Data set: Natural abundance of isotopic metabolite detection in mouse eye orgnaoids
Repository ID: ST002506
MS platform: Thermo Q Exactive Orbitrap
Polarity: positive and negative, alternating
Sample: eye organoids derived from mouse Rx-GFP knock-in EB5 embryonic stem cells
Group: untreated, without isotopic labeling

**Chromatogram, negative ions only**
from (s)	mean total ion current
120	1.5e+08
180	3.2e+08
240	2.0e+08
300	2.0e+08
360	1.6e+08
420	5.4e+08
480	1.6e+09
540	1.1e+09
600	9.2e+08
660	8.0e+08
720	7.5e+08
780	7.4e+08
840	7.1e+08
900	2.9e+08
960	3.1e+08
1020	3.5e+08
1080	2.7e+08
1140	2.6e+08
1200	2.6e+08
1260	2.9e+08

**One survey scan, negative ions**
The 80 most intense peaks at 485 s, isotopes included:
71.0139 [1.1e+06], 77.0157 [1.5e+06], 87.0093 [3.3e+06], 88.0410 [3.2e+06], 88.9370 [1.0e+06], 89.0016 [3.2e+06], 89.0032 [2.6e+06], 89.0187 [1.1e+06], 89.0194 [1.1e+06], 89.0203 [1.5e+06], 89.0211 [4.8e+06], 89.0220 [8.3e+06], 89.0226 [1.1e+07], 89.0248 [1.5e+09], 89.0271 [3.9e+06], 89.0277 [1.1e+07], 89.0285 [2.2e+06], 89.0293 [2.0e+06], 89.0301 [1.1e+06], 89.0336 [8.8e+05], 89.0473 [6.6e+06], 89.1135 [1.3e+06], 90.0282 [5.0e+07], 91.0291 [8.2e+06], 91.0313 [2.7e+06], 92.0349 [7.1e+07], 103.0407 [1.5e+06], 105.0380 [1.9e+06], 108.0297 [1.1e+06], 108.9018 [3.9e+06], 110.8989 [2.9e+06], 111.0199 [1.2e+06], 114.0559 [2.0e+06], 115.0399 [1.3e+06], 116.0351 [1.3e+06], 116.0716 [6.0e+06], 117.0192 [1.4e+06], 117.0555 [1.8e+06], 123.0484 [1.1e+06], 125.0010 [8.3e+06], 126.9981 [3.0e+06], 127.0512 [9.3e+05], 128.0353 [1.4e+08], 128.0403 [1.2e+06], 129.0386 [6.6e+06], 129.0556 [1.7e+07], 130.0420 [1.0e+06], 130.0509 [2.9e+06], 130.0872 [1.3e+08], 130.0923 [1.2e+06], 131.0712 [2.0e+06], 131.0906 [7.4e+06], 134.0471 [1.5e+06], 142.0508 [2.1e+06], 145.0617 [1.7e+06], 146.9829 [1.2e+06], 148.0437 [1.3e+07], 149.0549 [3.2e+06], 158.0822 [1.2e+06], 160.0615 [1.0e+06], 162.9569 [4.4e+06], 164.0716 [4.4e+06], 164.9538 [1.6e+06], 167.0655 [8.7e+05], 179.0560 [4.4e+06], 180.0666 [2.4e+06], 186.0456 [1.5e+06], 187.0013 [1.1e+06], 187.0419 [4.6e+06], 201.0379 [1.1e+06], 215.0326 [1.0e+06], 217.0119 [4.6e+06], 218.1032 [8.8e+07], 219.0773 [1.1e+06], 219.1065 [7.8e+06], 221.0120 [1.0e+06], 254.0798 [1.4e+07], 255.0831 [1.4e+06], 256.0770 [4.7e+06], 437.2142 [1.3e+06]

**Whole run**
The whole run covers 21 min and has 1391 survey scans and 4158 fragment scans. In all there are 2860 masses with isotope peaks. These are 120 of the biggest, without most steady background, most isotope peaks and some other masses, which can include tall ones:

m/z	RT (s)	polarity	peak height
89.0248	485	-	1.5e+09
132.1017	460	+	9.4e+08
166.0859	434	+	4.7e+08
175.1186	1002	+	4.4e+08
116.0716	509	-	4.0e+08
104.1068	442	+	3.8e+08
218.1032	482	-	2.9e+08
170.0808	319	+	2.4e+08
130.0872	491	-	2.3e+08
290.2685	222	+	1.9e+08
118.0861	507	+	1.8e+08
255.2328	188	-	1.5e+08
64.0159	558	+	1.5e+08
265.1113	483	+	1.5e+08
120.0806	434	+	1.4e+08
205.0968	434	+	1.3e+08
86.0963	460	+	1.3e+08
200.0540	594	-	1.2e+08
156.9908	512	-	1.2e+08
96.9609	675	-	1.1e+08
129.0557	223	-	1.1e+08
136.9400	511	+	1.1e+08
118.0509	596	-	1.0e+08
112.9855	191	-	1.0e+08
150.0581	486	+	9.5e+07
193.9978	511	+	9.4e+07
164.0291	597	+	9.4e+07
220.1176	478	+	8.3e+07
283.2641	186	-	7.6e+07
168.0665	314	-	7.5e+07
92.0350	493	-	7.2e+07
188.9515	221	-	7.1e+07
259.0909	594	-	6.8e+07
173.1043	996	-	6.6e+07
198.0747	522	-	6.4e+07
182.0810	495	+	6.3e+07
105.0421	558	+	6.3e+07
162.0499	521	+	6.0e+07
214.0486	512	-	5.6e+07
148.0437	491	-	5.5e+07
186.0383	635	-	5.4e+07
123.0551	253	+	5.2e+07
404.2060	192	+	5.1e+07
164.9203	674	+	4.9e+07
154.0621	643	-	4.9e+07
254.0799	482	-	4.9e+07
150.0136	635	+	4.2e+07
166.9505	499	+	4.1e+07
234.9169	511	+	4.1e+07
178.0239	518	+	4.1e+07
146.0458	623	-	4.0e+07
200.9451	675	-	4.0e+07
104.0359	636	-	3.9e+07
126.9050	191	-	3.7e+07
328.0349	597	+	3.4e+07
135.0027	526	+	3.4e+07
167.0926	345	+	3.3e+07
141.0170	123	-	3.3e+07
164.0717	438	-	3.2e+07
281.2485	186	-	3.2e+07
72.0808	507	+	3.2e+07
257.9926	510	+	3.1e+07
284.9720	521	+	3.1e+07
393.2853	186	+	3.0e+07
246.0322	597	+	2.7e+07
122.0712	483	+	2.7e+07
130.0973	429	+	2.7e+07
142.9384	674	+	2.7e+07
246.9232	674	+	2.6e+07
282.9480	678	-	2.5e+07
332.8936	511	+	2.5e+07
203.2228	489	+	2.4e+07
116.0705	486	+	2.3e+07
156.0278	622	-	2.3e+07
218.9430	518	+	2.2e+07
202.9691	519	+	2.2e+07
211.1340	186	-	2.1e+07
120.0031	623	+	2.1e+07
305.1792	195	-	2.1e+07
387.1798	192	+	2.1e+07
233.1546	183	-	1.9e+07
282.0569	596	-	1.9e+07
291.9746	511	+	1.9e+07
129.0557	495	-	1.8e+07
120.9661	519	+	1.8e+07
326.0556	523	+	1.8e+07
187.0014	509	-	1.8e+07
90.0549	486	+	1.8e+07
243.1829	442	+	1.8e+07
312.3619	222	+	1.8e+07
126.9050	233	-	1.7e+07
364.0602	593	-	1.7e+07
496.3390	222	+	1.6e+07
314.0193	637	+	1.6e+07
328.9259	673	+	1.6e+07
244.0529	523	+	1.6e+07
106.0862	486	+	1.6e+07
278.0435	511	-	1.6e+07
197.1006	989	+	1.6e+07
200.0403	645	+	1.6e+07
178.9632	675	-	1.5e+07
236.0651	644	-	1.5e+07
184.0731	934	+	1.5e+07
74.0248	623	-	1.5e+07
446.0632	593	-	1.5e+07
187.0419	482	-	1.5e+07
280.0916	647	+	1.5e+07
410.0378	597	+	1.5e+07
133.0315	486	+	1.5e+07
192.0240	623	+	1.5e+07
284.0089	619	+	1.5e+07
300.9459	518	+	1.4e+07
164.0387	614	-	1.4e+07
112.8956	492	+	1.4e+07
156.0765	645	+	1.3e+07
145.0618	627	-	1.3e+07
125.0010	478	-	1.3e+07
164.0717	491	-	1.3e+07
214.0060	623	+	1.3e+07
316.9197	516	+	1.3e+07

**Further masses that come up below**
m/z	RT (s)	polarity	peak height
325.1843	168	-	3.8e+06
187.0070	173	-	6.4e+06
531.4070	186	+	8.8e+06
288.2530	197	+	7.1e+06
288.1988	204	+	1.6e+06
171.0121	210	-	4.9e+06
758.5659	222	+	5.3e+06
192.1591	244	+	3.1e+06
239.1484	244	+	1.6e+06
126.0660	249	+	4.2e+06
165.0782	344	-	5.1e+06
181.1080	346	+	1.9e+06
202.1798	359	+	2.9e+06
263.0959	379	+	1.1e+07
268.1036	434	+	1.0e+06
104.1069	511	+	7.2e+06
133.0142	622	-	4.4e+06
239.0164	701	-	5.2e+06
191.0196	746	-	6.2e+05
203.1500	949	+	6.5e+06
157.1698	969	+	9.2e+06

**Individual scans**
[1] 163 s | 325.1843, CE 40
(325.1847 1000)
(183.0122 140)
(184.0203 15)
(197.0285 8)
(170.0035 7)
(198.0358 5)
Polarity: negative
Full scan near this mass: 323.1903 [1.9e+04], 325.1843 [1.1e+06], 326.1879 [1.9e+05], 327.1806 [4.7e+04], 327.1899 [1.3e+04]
Tentatively 4-dodecan-6-ylbenzenesulfonic acid, CCCCCCC(CCCCC)c1ccc(S(=O)(=O)O)cc1 or a related isomer (C18H30O3S, [M-H]-). Class: Benzene and substituted derivatives.
Peak assignments: 183.0122 C8H7O3S- | 184.0203 C8H8O3S-• | 197.0285 C9H9O3S- | 325.1847 precursor

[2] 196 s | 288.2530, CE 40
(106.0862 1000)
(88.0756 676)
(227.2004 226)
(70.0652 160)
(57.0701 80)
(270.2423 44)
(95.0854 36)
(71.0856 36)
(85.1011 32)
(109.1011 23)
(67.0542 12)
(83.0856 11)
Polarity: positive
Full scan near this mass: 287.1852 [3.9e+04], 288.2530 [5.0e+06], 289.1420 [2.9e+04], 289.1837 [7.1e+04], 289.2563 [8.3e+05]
Lauryl diethanolamide, C16H33NO3, [M+H]+, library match (level 2). SMILES CCCCCCCCCCCC(=O)N(CCO)CCO Chain isomers are possible. Belongs to Fatty Acyls.
Peak assignments: 57.0701 C4H9+ | 67.0542 C5H7+ | 70.0652 C4H8N+ | 71.0856 C5H11+ | 83.0856 C6H11+ | 85.1011 C6H13+ | 88.0756 C4H10NO+ | 95.0854 C7H11+ | 106.0862 C4H12NO2+ | 109.1011 C8H13+ | 227.2004 C14H27O2+ loss of C2H7NO | 270.2423 C16H32NO2+ loss of H2O

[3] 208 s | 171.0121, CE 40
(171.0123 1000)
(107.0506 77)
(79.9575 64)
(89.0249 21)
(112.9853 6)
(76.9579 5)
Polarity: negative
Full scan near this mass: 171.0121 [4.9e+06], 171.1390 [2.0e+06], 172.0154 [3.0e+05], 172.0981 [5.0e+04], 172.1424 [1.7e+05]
[M-H]- of C7H8O3S; best candidate, uncertain: p-Toluenesulfonic acid, Cc1ccc(S(=O)(=O)O)cc1.
Structure candidates for C7H8O3S [M-H]-, most likely first: p-Toluenesulfonic acid, Cc1ccc(S(=O)(=O)O)cc1, p=52% | 2-Methylbenzenesulfonic acid, Cc1ccccc1S(=O)(=O)O, p=23% | 3-methylbenzenesulfonic acid, Cc1cccc(S(=O)(=O)O)c1, p=7% | cyclohepta-1,3,6-triene-1-sulfonic acid, O=S(=O)(O)C1=CC=CCC=C1, p=3% | not listed, p=15%
Peak assignments: 89.0249 C3H5O3- loss of C4H2S | 107.0506 C7H7O- loss of O2S | 171.0123 precursor

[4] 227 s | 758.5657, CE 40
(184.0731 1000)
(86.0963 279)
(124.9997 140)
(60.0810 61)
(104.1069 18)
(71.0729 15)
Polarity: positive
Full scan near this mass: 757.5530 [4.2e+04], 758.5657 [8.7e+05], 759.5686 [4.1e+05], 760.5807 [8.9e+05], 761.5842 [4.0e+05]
Level 3: PC 34:2 | C42H80NO8P | [M+H]+. Only the total of carbons and double bonds is known.
Peak assignments: 60.0810 C3H10N+ | 86.0963 C5H12N+ | 124.9997 C2H6O4P+ | 184.0731 C5H15NO4P+

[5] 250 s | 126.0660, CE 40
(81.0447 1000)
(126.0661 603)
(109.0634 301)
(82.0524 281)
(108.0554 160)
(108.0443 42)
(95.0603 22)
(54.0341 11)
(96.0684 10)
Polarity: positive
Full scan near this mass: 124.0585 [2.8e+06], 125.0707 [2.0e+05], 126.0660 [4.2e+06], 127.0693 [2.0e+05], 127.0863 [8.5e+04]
[M+H]+ of C5H7N3O; best candidate, uncertain: (NE)-N-[2-(1H-imidazol-5-yl)ethylidene]hydroxylamine, ON=CCc1cnc[nH]1.
Structure candidates for C5H7N3O [M+H]+, most likely first: (NE)-N-[2-(1H-imidazol-5-yl)ethylidene]hydroxylamine, ON=CCc1cnc[nH]1, p=56% | not listed, p=44%
Peak assignments: 81.0447 C4H5N2+ loss of CH3NO | 108.0554 C5H6N3+ loss of H2O | 109.0634 C5H7N3+• | 126.0661 precursor

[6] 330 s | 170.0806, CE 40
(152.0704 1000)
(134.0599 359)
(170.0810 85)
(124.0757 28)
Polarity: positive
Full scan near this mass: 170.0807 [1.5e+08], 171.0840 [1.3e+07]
pyridoxine, Cc1ncc(CO)c(CO)c1O; C8H11NO3, [M+H]+. No standard was run. Class: Pyridines and derivatives.
Structure candidates for C8H11NO3 [M+H]+, most likely first: pyridoxine, Cc1ncc(CO)c(CO)c1O, p=91% | not listed, p=9%
Peak assignments: 134.0599 C8H8NO+ loss of 2 H2O | 152.0704 C8H10NO2+ loss of H2O | 170.0810 precursor

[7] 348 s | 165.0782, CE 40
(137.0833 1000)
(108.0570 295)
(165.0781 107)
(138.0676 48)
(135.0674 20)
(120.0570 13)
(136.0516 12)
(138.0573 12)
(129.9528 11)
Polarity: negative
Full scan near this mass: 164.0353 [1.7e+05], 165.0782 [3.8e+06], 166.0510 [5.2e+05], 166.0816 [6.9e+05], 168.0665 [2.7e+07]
[M-H]- of C7H10N4O; best candidate, uncertain: 4-amino-5-formamidomethyl-2-methylpyrimidine, Cc1ncc(CNC=O)c(N)n1.
Structure candidates for C7H10N4O [M-H]-, most likely first: 4-amino-5-formamidomethyl-2-methylpyrimidine, Cc1ncc(CNC=O)c(N)n1, p=51% | not listed, p=49%
Peak assignments: 108.0570 C5H6N3- loss of C2H3NO | 137.0833 C6H9N4- loss of CO | 138.0676 C6H8N3O- loss of HCN | 165.0781 precursor

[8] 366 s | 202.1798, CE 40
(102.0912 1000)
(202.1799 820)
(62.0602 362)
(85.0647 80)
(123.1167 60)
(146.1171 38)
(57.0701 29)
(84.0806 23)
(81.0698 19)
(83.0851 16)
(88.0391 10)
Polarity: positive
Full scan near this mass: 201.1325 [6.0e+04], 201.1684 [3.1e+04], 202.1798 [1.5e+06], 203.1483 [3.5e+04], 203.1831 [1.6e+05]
[M+H]+ of 4-Hydroxy-1-(2-hydroxyethyl)-2,2,6,6-tetramethylpiperidine (C11H23NO2); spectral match. C(CO)N1C(C)(C)CC(O)CC1(C)C.
Peak assignments: 62.0602 C2H8NO+ | 81.0698 C6H9+ | 83.0851 C6H11+ | 84.0806 C5H10N+ tetrahydropyridinium (piperidine type) | 85.0647 C5H9O+ | 102.0912 C5H12NO+ | 123.1167 C9H15+ | 146.1171 C7H16NO2+ loss of C4H8 | 202.1799 precursor

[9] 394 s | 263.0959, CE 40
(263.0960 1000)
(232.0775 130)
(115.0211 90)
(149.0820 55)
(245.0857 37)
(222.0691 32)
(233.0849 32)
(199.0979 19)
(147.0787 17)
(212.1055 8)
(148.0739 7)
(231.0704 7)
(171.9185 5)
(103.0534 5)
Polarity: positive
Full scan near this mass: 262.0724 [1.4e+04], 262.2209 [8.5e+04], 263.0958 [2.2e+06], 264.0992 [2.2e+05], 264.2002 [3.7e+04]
Thiochrome, CC1=C(CCO)SC2=Nc3nc(C)ncc3CN21; C12H14N4OS, [M+H]+. No standard was run.
Structure candidates for C12H14N4OS [M+H]+, most likely first: Thiochrome, CC1=C(CCO)SC2=Nc3nc(C)ncc3CN21, p=95% | not listed, p=5%
Peak assignments: 115.0211 C5H7OS+ | 147.0787 C8H9N3+• | 149.0820 C7H9N4+ | 199.0979 C11H11N4+ loss of CH4OS | 222.0691 C10H12N3OS+ loss of C2H3N | 231.0704 C11H11N4S+ loss of CH4O | 232.0775 C11H12N4S+• | 233.0849 C11H13N4S+ loss of CH2O | 245.0857 C12H13N4S+ loss of H2O | 263.0960 precursor

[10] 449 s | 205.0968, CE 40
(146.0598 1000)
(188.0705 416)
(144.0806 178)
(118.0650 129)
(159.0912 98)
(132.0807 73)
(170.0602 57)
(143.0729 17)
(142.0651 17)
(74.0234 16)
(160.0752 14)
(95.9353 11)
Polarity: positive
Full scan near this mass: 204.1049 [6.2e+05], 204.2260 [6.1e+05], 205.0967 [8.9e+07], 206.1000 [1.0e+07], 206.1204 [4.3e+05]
Tryptophan, C11H12N2O2, [M+H]+, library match (level 2). SMILES NC(Cc1c[nH]c2ccccc12)C(=O)O.
Peak assignments: 74.0234 C2H4NO2+ | 118.0650 C8H8N+ (*c1c[nH]c2ccccc12) | 132.0807 C9H10N+ (*Cc1c[nH]c2ccccc12) | 142.0651 C10H8N+ loss of CH5NO2 | 144.0806 C10H10N+ loss of CH3NO2 | 146.0598 C9H8NO+ loss of C2H5NO | 159.0912 C10H11N2+ tryptophan immonium | 160.0752 C10H10NO+ loss of CH3NO | 170.0602 C11H8NO+ loss of H2O + NH3 | 188.0705 C11H10NO2+ loss of NH3

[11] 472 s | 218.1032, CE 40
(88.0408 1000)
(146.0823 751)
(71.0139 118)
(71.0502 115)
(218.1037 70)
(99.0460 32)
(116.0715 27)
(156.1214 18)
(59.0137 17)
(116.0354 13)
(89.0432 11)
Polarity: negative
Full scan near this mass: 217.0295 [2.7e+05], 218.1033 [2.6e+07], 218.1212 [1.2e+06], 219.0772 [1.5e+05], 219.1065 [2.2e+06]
Putatively pantothenic acid (C9H17NO5, [M-H]-): CC(C)(CO)C(O)C(=O)NCCC(=O)O.
Peak assignments: 59.0137 C2H3O2- acetate or sugar cross-ring ion | 71.0139 C3H3O2- | 71.0502 C4H7O- (*C(C)(C)CO) | 88.0408 C3H6NO2- | 99.0460 C5H7O2- | 116.0354 C4H6NO3- (*C(=O)NCCC(=O)O) | 116.0715 C5H10NO2- | 146.0823 C6H12NO3- (*NC(=O)C(O)C(C)(C)CO) | 218.1037 precursor

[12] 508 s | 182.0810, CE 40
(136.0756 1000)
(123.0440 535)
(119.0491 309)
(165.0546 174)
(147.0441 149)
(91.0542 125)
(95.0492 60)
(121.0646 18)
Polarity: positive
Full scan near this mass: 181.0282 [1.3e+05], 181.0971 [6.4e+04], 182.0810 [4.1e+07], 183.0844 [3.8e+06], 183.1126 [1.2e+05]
Level 2: Tyrosine | C9H11NO3 | [M+H]+ | OC(=O)C(N)Cc1ccc(O)cc1. Belongs to Organic acids and derivatives / Carboxylic acids and derivatives.
Peak assignments: 91.0542 C7H7+ loss of C2H5NO3 | 95.0492 C6H7O+ loss of C3H5NO2 | 119.0491 C8H7O+ loss of CH5NO2 | 123.0440 C7H7O2+ loss of C2H5NO | 136.0756 C8H10NO+ loss of CH2O2 | 147.0441 C9H7O2+ loss of H2O + NH3 | 165.0546 C9H9O3+ loss of NH3

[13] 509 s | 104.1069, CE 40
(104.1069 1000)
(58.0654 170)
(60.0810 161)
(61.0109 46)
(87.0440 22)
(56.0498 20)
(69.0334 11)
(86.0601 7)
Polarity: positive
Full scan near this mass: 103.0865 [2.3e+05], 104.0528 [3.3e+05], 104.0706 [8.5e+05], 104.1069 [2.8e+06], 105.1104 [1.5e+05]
Tentatively Choline, C[N+](C)(C)CCO or a related isomer (C5H14NO, [M]+). Class: Organonitrogen compounds.
Structure candidates for C5H14NO [M]+, most likely first: Choline, C[N+](C)(C)CCO, p=47% | not listed, p=53%
Peak assignments: 56.0498 C3H6N+ | 58.0654 C3H8N+ loss of C2H6O | 60.0810 C3H10N+ loss of C2H4O | 104.1069 precursor

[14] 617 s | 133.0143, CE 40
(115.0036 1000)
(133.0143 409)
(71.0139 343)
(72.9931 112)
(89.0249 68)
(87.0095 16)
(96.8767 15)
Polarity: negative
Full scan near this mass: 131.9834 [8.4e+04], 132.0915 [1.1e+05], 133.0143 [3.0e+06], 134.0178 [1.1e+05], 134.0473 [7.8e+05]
Putatively Malic acid (C4H6O5, [M-H]-): C(C(=O)O)C(O)C(=O)O. Class: Organic acids and derivatives > Hydroxy acids and derivatives.
Peak assignments: 71.0139 C3H3O2- loss of CH2O3 | 72.9931 C2HO3- loss of C2H4O2 | 87.0095 C3H3O3- loss of CH2O2 | 89.0249 C3H5O3- loss of CO2 | 115.0036 C4H3O4- loss of H2O | 133.0143 precursor

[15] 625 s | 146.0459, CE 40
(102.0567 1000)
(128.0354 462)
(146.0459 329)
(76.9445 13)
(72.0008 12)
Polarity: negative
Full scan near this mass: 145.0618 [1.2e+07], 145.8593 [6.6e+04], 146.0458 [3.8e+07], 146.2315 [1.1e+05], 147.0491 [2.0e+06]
[M-H]- of C5H9NO4; best candidate, uncertain: glutamic acid, NC(CCC(=O)O)C(=O)O.
Structure candidates for C5H9NO4 [M-H]-, most likely first: glutamic acid, NC(CCC(=O)O)C(=O)O, p=68% | not listed, p=32%
Peak assignments: 102.0567 C4H8NO2- loss of CO2 | 128.0354 C5H6NO3- loss of H2O | 146.0459 precursor

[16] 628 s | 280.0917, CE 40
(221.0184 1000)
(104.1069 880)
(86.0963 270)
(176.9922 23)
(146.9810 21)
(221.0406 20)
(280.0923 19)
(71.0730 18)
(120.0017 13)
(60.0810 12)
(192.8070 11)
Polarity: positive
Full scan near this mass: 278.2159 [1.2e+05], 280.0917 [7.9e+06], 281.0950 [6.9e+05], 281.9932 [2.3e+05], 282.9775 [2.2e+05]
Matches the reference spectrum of Glycero-3-phosphocholine. Formula C8H20NO6P, ion [M+Na]+, structure C[N+](C)(C)CCOP(=O)([O-])OCC(O)CO.
Peak assignments: 60.0810 C3H10N+ protonated trimethylamine | 86.0963 C5H12N+ | 104.1069 C5H14NO+ choline | 146.9810 C2H5NaO4P+ | 176.9922 C3H7NaO5P+ | 221.0184 C5H11NaO6P+ (*CCOP(=O)([O-])OCC(O)CO) | 280.0923 precursor

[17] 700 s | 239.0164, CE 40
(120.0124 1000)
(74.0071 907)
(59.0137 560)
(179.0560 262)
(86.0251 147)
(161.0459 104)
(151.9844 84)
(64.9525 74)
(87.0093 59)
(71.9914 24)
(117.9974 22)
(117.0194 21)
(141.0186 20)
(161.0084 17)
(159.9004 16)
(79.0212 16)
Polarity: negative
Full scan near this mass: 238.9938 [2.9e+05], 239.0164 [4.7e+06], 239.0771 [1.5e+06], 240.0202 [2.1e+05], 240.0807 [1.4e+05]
Level 3: C6H12N2O4S2 | [M-H]- | Cystine or isomer | C(=O)(O)C(N)CSSCC(N)C(=O)O.
Peak assignments: 64.9525 HS2- | 71.9914 C2H2NS- | 74.0071 C2H4NS- | 86.0251 C3H4NO2- | 117.9974 C3H4NO2S- | 120.0124 C3H6NO2S- | 151.9844 C3H6NO2S2- loss of C3H5NO2

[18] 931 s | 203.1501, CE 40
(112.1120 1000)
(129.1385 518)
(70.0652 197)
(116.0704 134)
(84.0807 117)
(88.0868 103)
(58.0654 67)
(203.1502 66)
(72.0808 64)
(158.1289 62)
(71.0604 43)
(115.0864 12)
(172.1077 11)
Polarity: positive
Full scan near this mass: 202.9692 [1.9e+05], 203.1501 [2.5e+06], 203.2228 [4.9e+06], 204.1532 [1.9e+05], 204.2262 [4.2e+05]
[M+H]+ of C8H18N4O2; best candidate, uncertain: Symmetric dimethylarginine, CN=C(NC)NCCCC(N)C(=O)O. Class: Carboxylic acids and derivatives. The spectrum may be mixed.
Structure candidates for C8H18N4O2 [M+H]+, most likely first: Symmetric dimethylarginine, CN=C(NC)NCCCC(N)C(=O)O, p=51% | C[N+](C)=C(N)NCCCC(N)C(=O)[O-], p=4% | not listed, p=45%
Peak assignments: 58.0654 C3H8N+ | 70.0652 C4H8N+ | 71.0604 C3H7N2+ | 72.0808 C4H10N+ | 84.0807 C5H10N+ | 88.0868 C3H10N3+ | 112.1120 C7H14N+ loss of CH5N3O2 | 116.0704 C5H10NO2+ loss of C3H9N3 | 129.1385 C7H17N2+ loss of CH2N2O2 | 158.1289 C7H16N3O+ loss of CH3NO | 203.1502 precursor

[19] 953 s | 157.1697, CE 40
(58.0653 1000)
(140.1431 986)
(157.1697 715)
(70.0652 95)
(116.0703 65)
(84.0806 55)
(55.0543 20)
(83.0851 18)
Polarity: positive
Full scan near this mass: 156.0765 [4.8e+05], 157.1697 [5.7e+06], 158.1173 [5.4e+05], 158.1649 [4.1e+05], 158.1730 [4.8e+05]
Level 2: 4-Amino-2,2,6,6-tetramethylpyridine | C9H20N2 | [M+H]+ | CC1(C)CC(N)CC(C)(C)N1.
Peak assignments: 55.0543 C4H7+ | 58.0653 C3H8N+ loss of C6H13N | 83.0851 C6H11+ loss of C3H10N2 | 84.0806 C5H10N+ tetrahydropyridinium (piperidine type) | 140.1431 C9H18N+ loss of NH3 | 157.1697 precursor

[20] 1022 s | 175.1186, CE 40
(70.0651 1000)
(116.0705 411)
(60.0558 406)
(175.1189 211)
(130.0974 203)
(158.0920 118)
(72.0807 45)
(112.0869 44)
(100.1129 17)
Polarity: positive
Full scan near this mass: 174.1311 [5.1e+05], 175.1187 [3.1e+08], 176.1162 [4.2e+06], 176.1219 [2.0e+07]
Arginine, C6H14N4O2, [M+H]+, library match (level 2). SMILES N=C(N)NCCCC(N)C(=O)O.
Peak assignments: 70.0651 C4H8N+ | 72.0807 C4H10N+ | 112.0869 C5H10N3+ loss of CH5NO2 | 116.0705 C5H10NO2+ (*CCCC(N)C(=O)O) | 130.0974 C5H12N3O+ loss of CH3NO | 158.0920 C6H12N3O2+ loss of NH3 | 175.1189 precursor

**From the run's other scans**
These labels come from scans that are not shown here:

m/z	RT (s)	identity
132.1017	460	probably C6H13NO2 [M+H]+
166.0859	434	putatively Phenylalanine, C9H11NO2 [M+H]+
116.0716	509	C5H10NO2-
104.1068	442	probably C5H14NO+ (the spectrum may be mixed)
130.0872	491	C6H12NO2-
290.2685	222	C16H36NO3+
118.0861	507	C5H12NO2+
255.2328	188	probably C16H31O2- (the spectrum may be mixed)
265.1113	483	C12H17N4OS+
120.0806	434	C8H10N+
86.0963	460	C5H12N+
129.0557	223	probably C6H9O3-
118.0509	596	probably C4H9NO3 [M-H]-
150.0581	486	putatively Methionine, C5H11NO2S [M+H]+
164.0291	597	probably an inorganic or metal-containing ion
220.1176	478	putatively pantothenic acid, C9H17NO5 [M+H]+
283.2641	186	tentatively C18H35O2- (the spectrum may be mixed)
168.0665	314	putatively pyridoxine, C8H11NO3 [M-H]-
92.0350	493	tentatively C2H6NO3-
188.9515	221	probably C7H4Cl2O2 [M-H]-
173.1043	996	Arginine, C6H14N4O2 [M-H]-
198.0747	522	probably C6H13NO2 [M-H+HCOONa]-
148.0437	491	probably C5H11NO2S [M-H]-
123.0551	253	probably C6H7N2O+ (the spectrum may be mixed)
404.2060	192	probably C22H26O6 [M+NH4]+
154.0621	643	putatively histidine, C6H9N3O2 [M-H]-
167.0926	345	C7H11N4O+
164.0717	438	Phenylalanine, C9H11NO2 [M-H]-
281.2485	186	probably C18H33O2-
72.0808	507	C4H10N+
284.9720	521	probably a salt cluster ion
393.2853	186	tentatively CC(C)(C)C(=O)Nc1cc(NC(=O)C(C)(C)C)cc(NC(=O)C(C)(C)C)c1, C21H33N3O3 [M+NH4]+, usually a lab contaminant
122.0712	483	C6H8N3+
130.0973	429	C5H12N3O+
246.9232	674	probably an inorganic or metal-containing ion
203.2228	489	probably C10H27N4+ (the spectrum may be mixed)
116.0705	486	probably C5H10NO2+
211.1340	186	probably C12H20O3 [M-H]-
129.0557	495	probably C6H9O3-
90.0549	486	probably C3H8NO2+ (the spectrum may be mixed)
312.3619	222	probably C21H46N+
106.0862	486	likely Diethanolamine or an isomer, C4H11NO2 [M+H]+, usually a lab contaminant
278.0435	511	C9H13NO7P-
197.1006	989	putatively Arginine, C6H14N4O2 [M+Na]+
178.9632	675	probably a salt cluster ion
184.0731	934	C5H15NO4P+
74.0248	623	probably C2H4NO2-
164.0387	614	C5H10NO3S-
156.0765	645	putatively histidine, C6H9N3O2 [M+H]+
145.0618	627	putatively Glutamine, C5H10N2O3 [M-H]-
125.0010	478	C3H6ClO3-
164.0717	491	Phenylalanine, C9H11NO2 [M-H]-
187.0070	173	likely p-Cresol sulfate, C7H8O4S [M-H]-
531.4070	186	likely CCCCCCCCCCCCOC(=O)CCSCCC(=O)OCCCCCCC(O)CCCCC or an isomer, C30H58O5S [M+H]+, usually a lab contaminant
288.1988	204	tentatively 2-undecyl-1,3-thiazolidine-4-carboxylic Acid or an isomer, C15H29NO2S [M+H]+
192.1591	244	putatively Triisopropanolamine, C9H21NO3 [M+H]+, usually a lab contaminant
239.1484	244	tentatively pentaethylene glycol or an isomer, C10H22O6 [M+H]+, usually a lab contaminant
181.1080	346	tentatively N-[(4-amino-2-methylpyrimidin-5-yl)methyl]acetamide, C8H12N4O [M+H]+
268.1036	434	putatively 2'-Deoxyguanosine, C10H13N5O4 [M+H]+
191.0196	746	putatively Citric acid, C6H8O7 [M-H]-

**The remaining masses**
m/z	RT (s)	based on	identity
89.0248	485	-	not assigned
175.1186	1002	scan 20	putatively Arginine, C6H14N4O2 [M+H]+
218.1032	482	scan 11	putatively pantothenic acid, C9H17NO5 [M-H]-
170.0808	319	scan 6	pyridoxine, C8H11NO3 [M+H]+
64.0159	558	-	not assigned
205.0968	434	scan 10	putatively Tryptophan, C11H12N2O2 [M+H]+
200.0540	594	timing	probably [M-H+CH3COONa]- of the molecule that gives 118.0509 (C4H9NO3)
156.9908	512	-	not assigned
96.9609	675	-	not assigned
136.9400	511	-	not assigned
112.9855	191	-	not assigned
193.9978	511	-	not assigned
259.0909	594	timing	probably [2M+Na-2H]- of the molecule that gives 118.0509 (C4H9NO3)
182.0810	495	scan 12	putatively Tyrosine, C9H11NO3 [M+H]+
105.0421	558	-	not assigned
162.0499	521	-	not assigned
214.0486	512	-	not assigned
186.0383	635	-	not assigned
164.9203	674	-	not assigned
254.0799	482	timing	probably [M+Cl]- of the molecule that gives 218.1032 (putatively pantothenic acid)
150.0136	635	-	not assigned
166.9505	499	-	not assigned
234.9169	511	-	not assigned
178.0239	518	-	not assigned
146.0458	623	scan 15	tentatively glutamic acid, C5H9NO4 [M-H]-
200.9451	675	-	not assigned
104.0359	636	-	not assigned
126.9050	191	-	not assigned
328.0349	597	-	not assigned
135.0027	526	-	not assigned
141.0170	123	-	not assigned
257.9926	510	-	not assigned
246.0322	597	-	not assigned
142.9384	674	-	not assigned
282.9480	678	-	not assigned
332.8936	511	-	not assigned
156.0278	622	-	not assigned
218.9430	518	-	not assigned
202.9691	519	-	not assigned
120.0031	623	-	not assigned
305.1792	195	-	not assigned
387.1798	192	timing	probably [M+H]+ of the molecule that gives 404.2060 (C22H26O6)
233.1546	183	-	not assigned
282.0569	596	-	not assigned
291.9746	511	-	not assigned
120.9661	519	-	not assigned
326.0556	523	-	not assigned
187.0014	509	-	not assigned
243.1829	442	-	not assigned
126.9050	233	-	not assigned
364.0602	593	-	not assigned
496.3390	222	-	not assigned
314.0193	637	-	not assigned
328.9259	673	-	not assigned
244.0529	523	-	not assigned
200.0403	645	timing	probably [M+2Na-H]+ of the molecule that gives 156.0765 (putatively histidine)
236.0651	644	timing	probably [M-H+CH3COONa]- of the molecule that gives 154.0621 (putatively histidine)
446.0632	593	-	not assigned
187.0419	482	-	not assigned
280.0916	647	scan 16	putatively Glycero-3-phosphocholine, C8H20NO6P [M+Na]+
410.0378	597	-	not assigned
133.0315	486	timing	probably [M+H-NH3]+ of the molecule that gives 150.0581 (putatively Methionine)
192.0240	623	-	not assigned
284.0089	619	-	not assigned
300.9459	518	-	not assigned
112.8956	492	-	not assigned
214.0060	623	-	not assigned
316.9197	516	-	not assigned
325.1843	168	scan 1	tentatively 4-dodecan-6-ylbenzenesulfonic acid or an isomer, C18H30O3S [M-H]-, usually a lab contaminant
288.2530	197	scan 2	putatively Lauryl diethanolamide or an isomer, C16H33NO3 [M+H]+, usually a lab contaminant
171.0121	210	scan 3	tentatively p-Toluenesulfonic acid, C7H8O3S [M-H]-, usually a lab contaminant
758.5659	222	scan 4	PC 34:2, C42H80NO8P [M+H]+
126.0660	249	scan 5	tentatively (NE)-N-[2-(1H-imidazol-5-yl)ethylidene]hydroxylamine, C5H7N3O [M+H]+
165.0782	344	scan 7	tentatively 4-amino-5-formamidomethyl-2-methylpyrimidine, C7H10N4O [M-H]-
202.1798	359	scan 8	putatively 4-Hydroxy-1-(2-hydroxyethyl)-2,2,6,6-tetramethylpiperidine, C11H23NO2 [M+H]+, usually a lab contaminant
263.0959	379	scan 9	Thiochrome, C12H14N4OS [M+H]+
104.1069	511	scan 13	tentatively Choline or an isomer, C5H14NO [M]+
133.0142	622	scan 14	putatively Malic acid, C4H6O5 [M-H]-
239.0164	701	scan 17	tentatively Cystine or an isomer, C6H12N2O4S2 [M-H]-
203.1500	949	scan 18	tentatively Symmetric dimethylarginine, C8H18N4O2 [M+H]+ (the spectrum may be mixed)
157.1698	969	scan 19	putatively 4-Amino-2,2,6,6-tetramethylpyridine, C9H20N2 [M+H]+, usually a lab contaminant

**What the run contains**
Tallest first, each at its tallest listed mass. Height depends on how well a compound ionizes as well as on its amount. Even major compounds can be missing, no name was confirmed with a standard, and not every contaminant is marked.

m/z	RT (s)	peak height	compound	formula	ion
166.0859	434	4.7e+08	putatively Phenylalanine	C9H11NO2	[M+H]+
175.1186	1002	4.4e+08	putatively Arginine	C6H14N4O2	[M+H]+
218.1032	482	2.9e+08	putatively pantothenic acid	C9H17NO5	[M-H]-
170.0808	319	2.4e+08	pyridoxine	C8H11NO3	[M+H]+
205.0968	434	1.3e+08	putatively Tryptophan	C11H12N2O2	[M+H]+
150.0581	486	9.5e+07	putatively Methionine	C5H11NO2S	[M+H]+
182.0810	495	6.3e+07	putatively Tyrosine	C9H11NO3	[M+H]+
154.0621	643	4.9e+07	putatively histidine	C6H9N3O2	[M-H]-
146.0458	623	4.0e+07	tentatively glutamic acid	C5H9NO4	[M-H]-
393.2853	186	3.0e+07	tentatively CC(C)(C)C(=O)Nc1cc(NC(=O)C(C)(C)C)cc(NC(=O)C(C)(C)C)c1, usually a lab contaminant	C21H33N3O3	[M+NH4]+
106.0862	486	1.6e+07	likely Diethanolamine or an isomer, usually a lab contaminant	C4H11NO2	[M+H]+
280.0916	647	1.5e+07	putatively Glycero-3-phosphocholine	C8H20NO6P	[M+Na]+
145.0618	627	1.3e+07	putatively Glutamine	C5H10N2O3	[M-H]-
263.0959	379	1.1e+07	Thiochrome	C12H14N4OS	[M+H]+
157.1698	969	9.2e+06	putatively 4-Amino-2,2,6,6-tetramethylpyridine, usually a lab contaminant	C9H20N2	[M+H]+
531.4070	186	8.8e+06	likely CCCCCCCCCCCCOC(=O)CCSCCC(=O)OCCCCCCC(O)CCCCC or an isomer, usually a lab contaminant	C30H58O5S	[M+H]+
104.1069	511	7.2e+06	tentatively Choline or an isomer	C5H14NO	[M]+
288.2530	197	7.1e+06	putatively Lauryl diethanolamide or an isomer, usually a lab contaminant	C16H33NO3	[M+H]+
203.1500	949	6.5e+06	tentatively Symmetric dimethylarginine (the spectrum may be mixed)	C8H18N4O2	[M+H]+
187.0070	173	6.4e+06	likely p-Cresol sulfate	C7H8O4S	[M-H]-
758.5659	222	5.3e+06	PC 34:2	C42H80NO8P	[M+H]+
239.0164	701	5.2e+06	tentatively Cystine or an isomer	C6H12N2O4S2	[M-H]-
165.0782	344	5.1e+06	tentatively 4-amino-5-formamidomethyl-2-methylpyrimidine	C7H10N4O	[M-H]-
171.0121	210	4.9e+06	tentatively p-Toluenesulfonic acid, usually a lab contaminant	C7H8O3S	[M-H]-
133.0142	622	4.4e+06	putatively Malic acid	C4H6O5	[M-H]-
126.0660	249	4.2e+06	tentatively (NE)-N-[2-(1H-imidazol-5-yl)ethylidene]hydroxylamine	C5H7N3O	[M+H]+
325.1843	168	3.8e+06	tentatively 4-dodecan-6-ylbenzenesulfonic acid or an isomer, usually a lab contaminant	C18H30O3S	[M-H]-
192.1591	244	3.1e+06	putatively Triisopropanolamine, usually a lab contaminant	C9H21NO3	[M+H]+
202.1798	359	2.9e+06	putatively 4-Hydroxy-1-(2-hydroxyethyl)-2,2,6,6-tetramethylpiperidine, usually a lab contaminant	C11H23NO2	[M+H]+
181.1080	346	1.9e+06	tentatively N-[(4-amino-2-methylpyrimidin-5-yl)methyl]acetamide	C8H12N4O	[M+H]+
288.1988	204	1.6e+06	tentatively 2-undecyl-1,3-thiazolidine-4-carboxylic Acid or an isomer	C15H29NO2S	[M+H]+
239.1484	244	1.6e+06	tentatively pentaethylene glycol or an isomer, usually a lab contaminant	C10H22O6	[M+H]+
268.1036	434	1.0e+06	putatively 2'-Deoxyguanosine	C10H13N5O4	[M+H]+
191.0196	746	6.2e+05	putatively Citric acid	C6H8O7	[M-H]-

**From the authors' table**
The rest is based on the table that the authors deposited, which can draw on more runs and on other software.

Title: Polar metabolites in mouse embryonic stem cell-derived eye organoids

Eye organoids were grown from mouse embryonic stem cells carrying a GFP reporter knocked into the Rx locus, which encodes a transcription factor that marks the eye field and retinal progenitors. The organoids were washed and extracted with methanol, and the polar metabolites were measured by hydrophilic-interaction LC-MS/MS without any isotopic tracer, so the signal reflects natural isotope abundance. Developing retinal tissue relies heavily on aerobic glycolysis, in which glucose is converted to lactate even when oxygen is available.

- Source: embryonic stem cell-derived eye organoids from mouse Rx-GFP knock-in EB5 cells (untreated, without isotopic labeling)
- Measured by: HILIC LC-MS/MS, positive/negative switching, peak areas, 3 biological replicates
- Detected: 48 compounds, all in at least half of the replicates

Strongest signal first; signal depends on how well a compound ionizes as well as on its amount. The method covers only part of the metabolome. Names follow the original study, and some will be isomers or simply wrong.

{"rank": 1, "name": "Leucine or Isoleucine"}
{"rank": 2, "name": "Lactic acid"}
{"rank": 3, "name": "Choline"}
{"rank": 4, "name": "Galactose or Glucose"}
{"rank": 5, "name": "Glutamic acid"}
{"rank": 6, "name": "Glycine"}
{"rank": 7, "name": "Succinic acid"}
{"rank": 8, "name": "Malic acid"}
{"rank": 9, "name": "Alanine"}
{"rank": 10, "name": "Pyruvic acid"}
{"rank": 11, "name": "Glutamine"}
{"rank": 12, "name": "Aspartic acid"}
{"rank": 13, "name": "Glutathione"}
{"rank": 14, "name": "Hexitol"}
{"rank": 15, "name": "Cysteine"}
{"rank": 16, "name": "Glyceric acid"}
{"rank": 17, "name": "2-Oxoglutaric acid"}
{"rank": 18, "name": "Fumaric acid"}
{"rank": 19, "name": "Serine"}
{"rank": 20, "name": "Fructose or Mannose"}
{"rank": 21, "name": "2-Hydroxyglutaric acid"}
{"rank": 22, "name": "Guanosine"}
{"rank": 23, "name": "Deoxyguanosine"}
{"rank": 24, "name": "S-Adenosylmethionine"}
{"rank": 25, "name": "Citric acid or Isocitric acid"}
{"rank": 26, "name": "Aconitic acid"}
{"rank": 27, "name": "Hexose phosphate"}
{"rank": 28, "name": "Pentitol"}
{"rank": 29, "name": "UDP-N-acetylgalactosamine or UDP-N-acetylglucosamine"}
{"rank": 30, "name": "Mevalonic acid"}
{"rank": 31, "name": "UTP"}
{"rank": 32, "name": "UMP"}
{"rank": 33, "name": "CTP"}
{"rank": 34, "name": "ADP or dGDP"}
{"rank": 35, "name": "Cystathionine"}
{"rank": 36, "name": "N-Carbamoylaspartic acid"}
{"rank": 37, "name": "Fructose 1,6-bisphosphate or Fructose 2,6-bisphosphate"}
{"rank": 38, "name": "ATP or dGTP"}
{"rank": 39, "name": "NAD+"}
{"rank": 40, "name": "AMP or dGMP"}
{"rank": 41, "name": "Adenosine"}
{"rank": 42, "name": "Glycerol 2-phosphate or Glycerol 3-phosphate"}
{"rank": 43, "name": "N-Acetylglucosamine 1-phosphate or N-Acetylglucosamine 6-phosphate"}
{"rank": 44, "name": "Ribose 1-phosphate or Ribose 5-phosphate"}
{"rank": 45, "name": "GTP"}
{"rank": 46, "name": "Glutathione disulfide"}
{"rank": 47, "name": "Sedoheptulose 7-phosphate"}
{"rank": 48, "name": "Glyceraldehyde 3-phosphate or Dihydroxyacetone phosphate"}

Lactic acid is among the strongest signals, in keeping with the glycolytic metabolism of early retinal progenitors, and glycolytic, TCA-cycle and nucleotide intermediates are detected alongside amino acids. Peak areas depend on how well each compound ionizes, so levels are best compared for the same metabolite across samples rather than between different metabolites. Several isomers cannot be told apart by this method and are reported as pairs, such as leucine or isoleucine and glucose or galactose.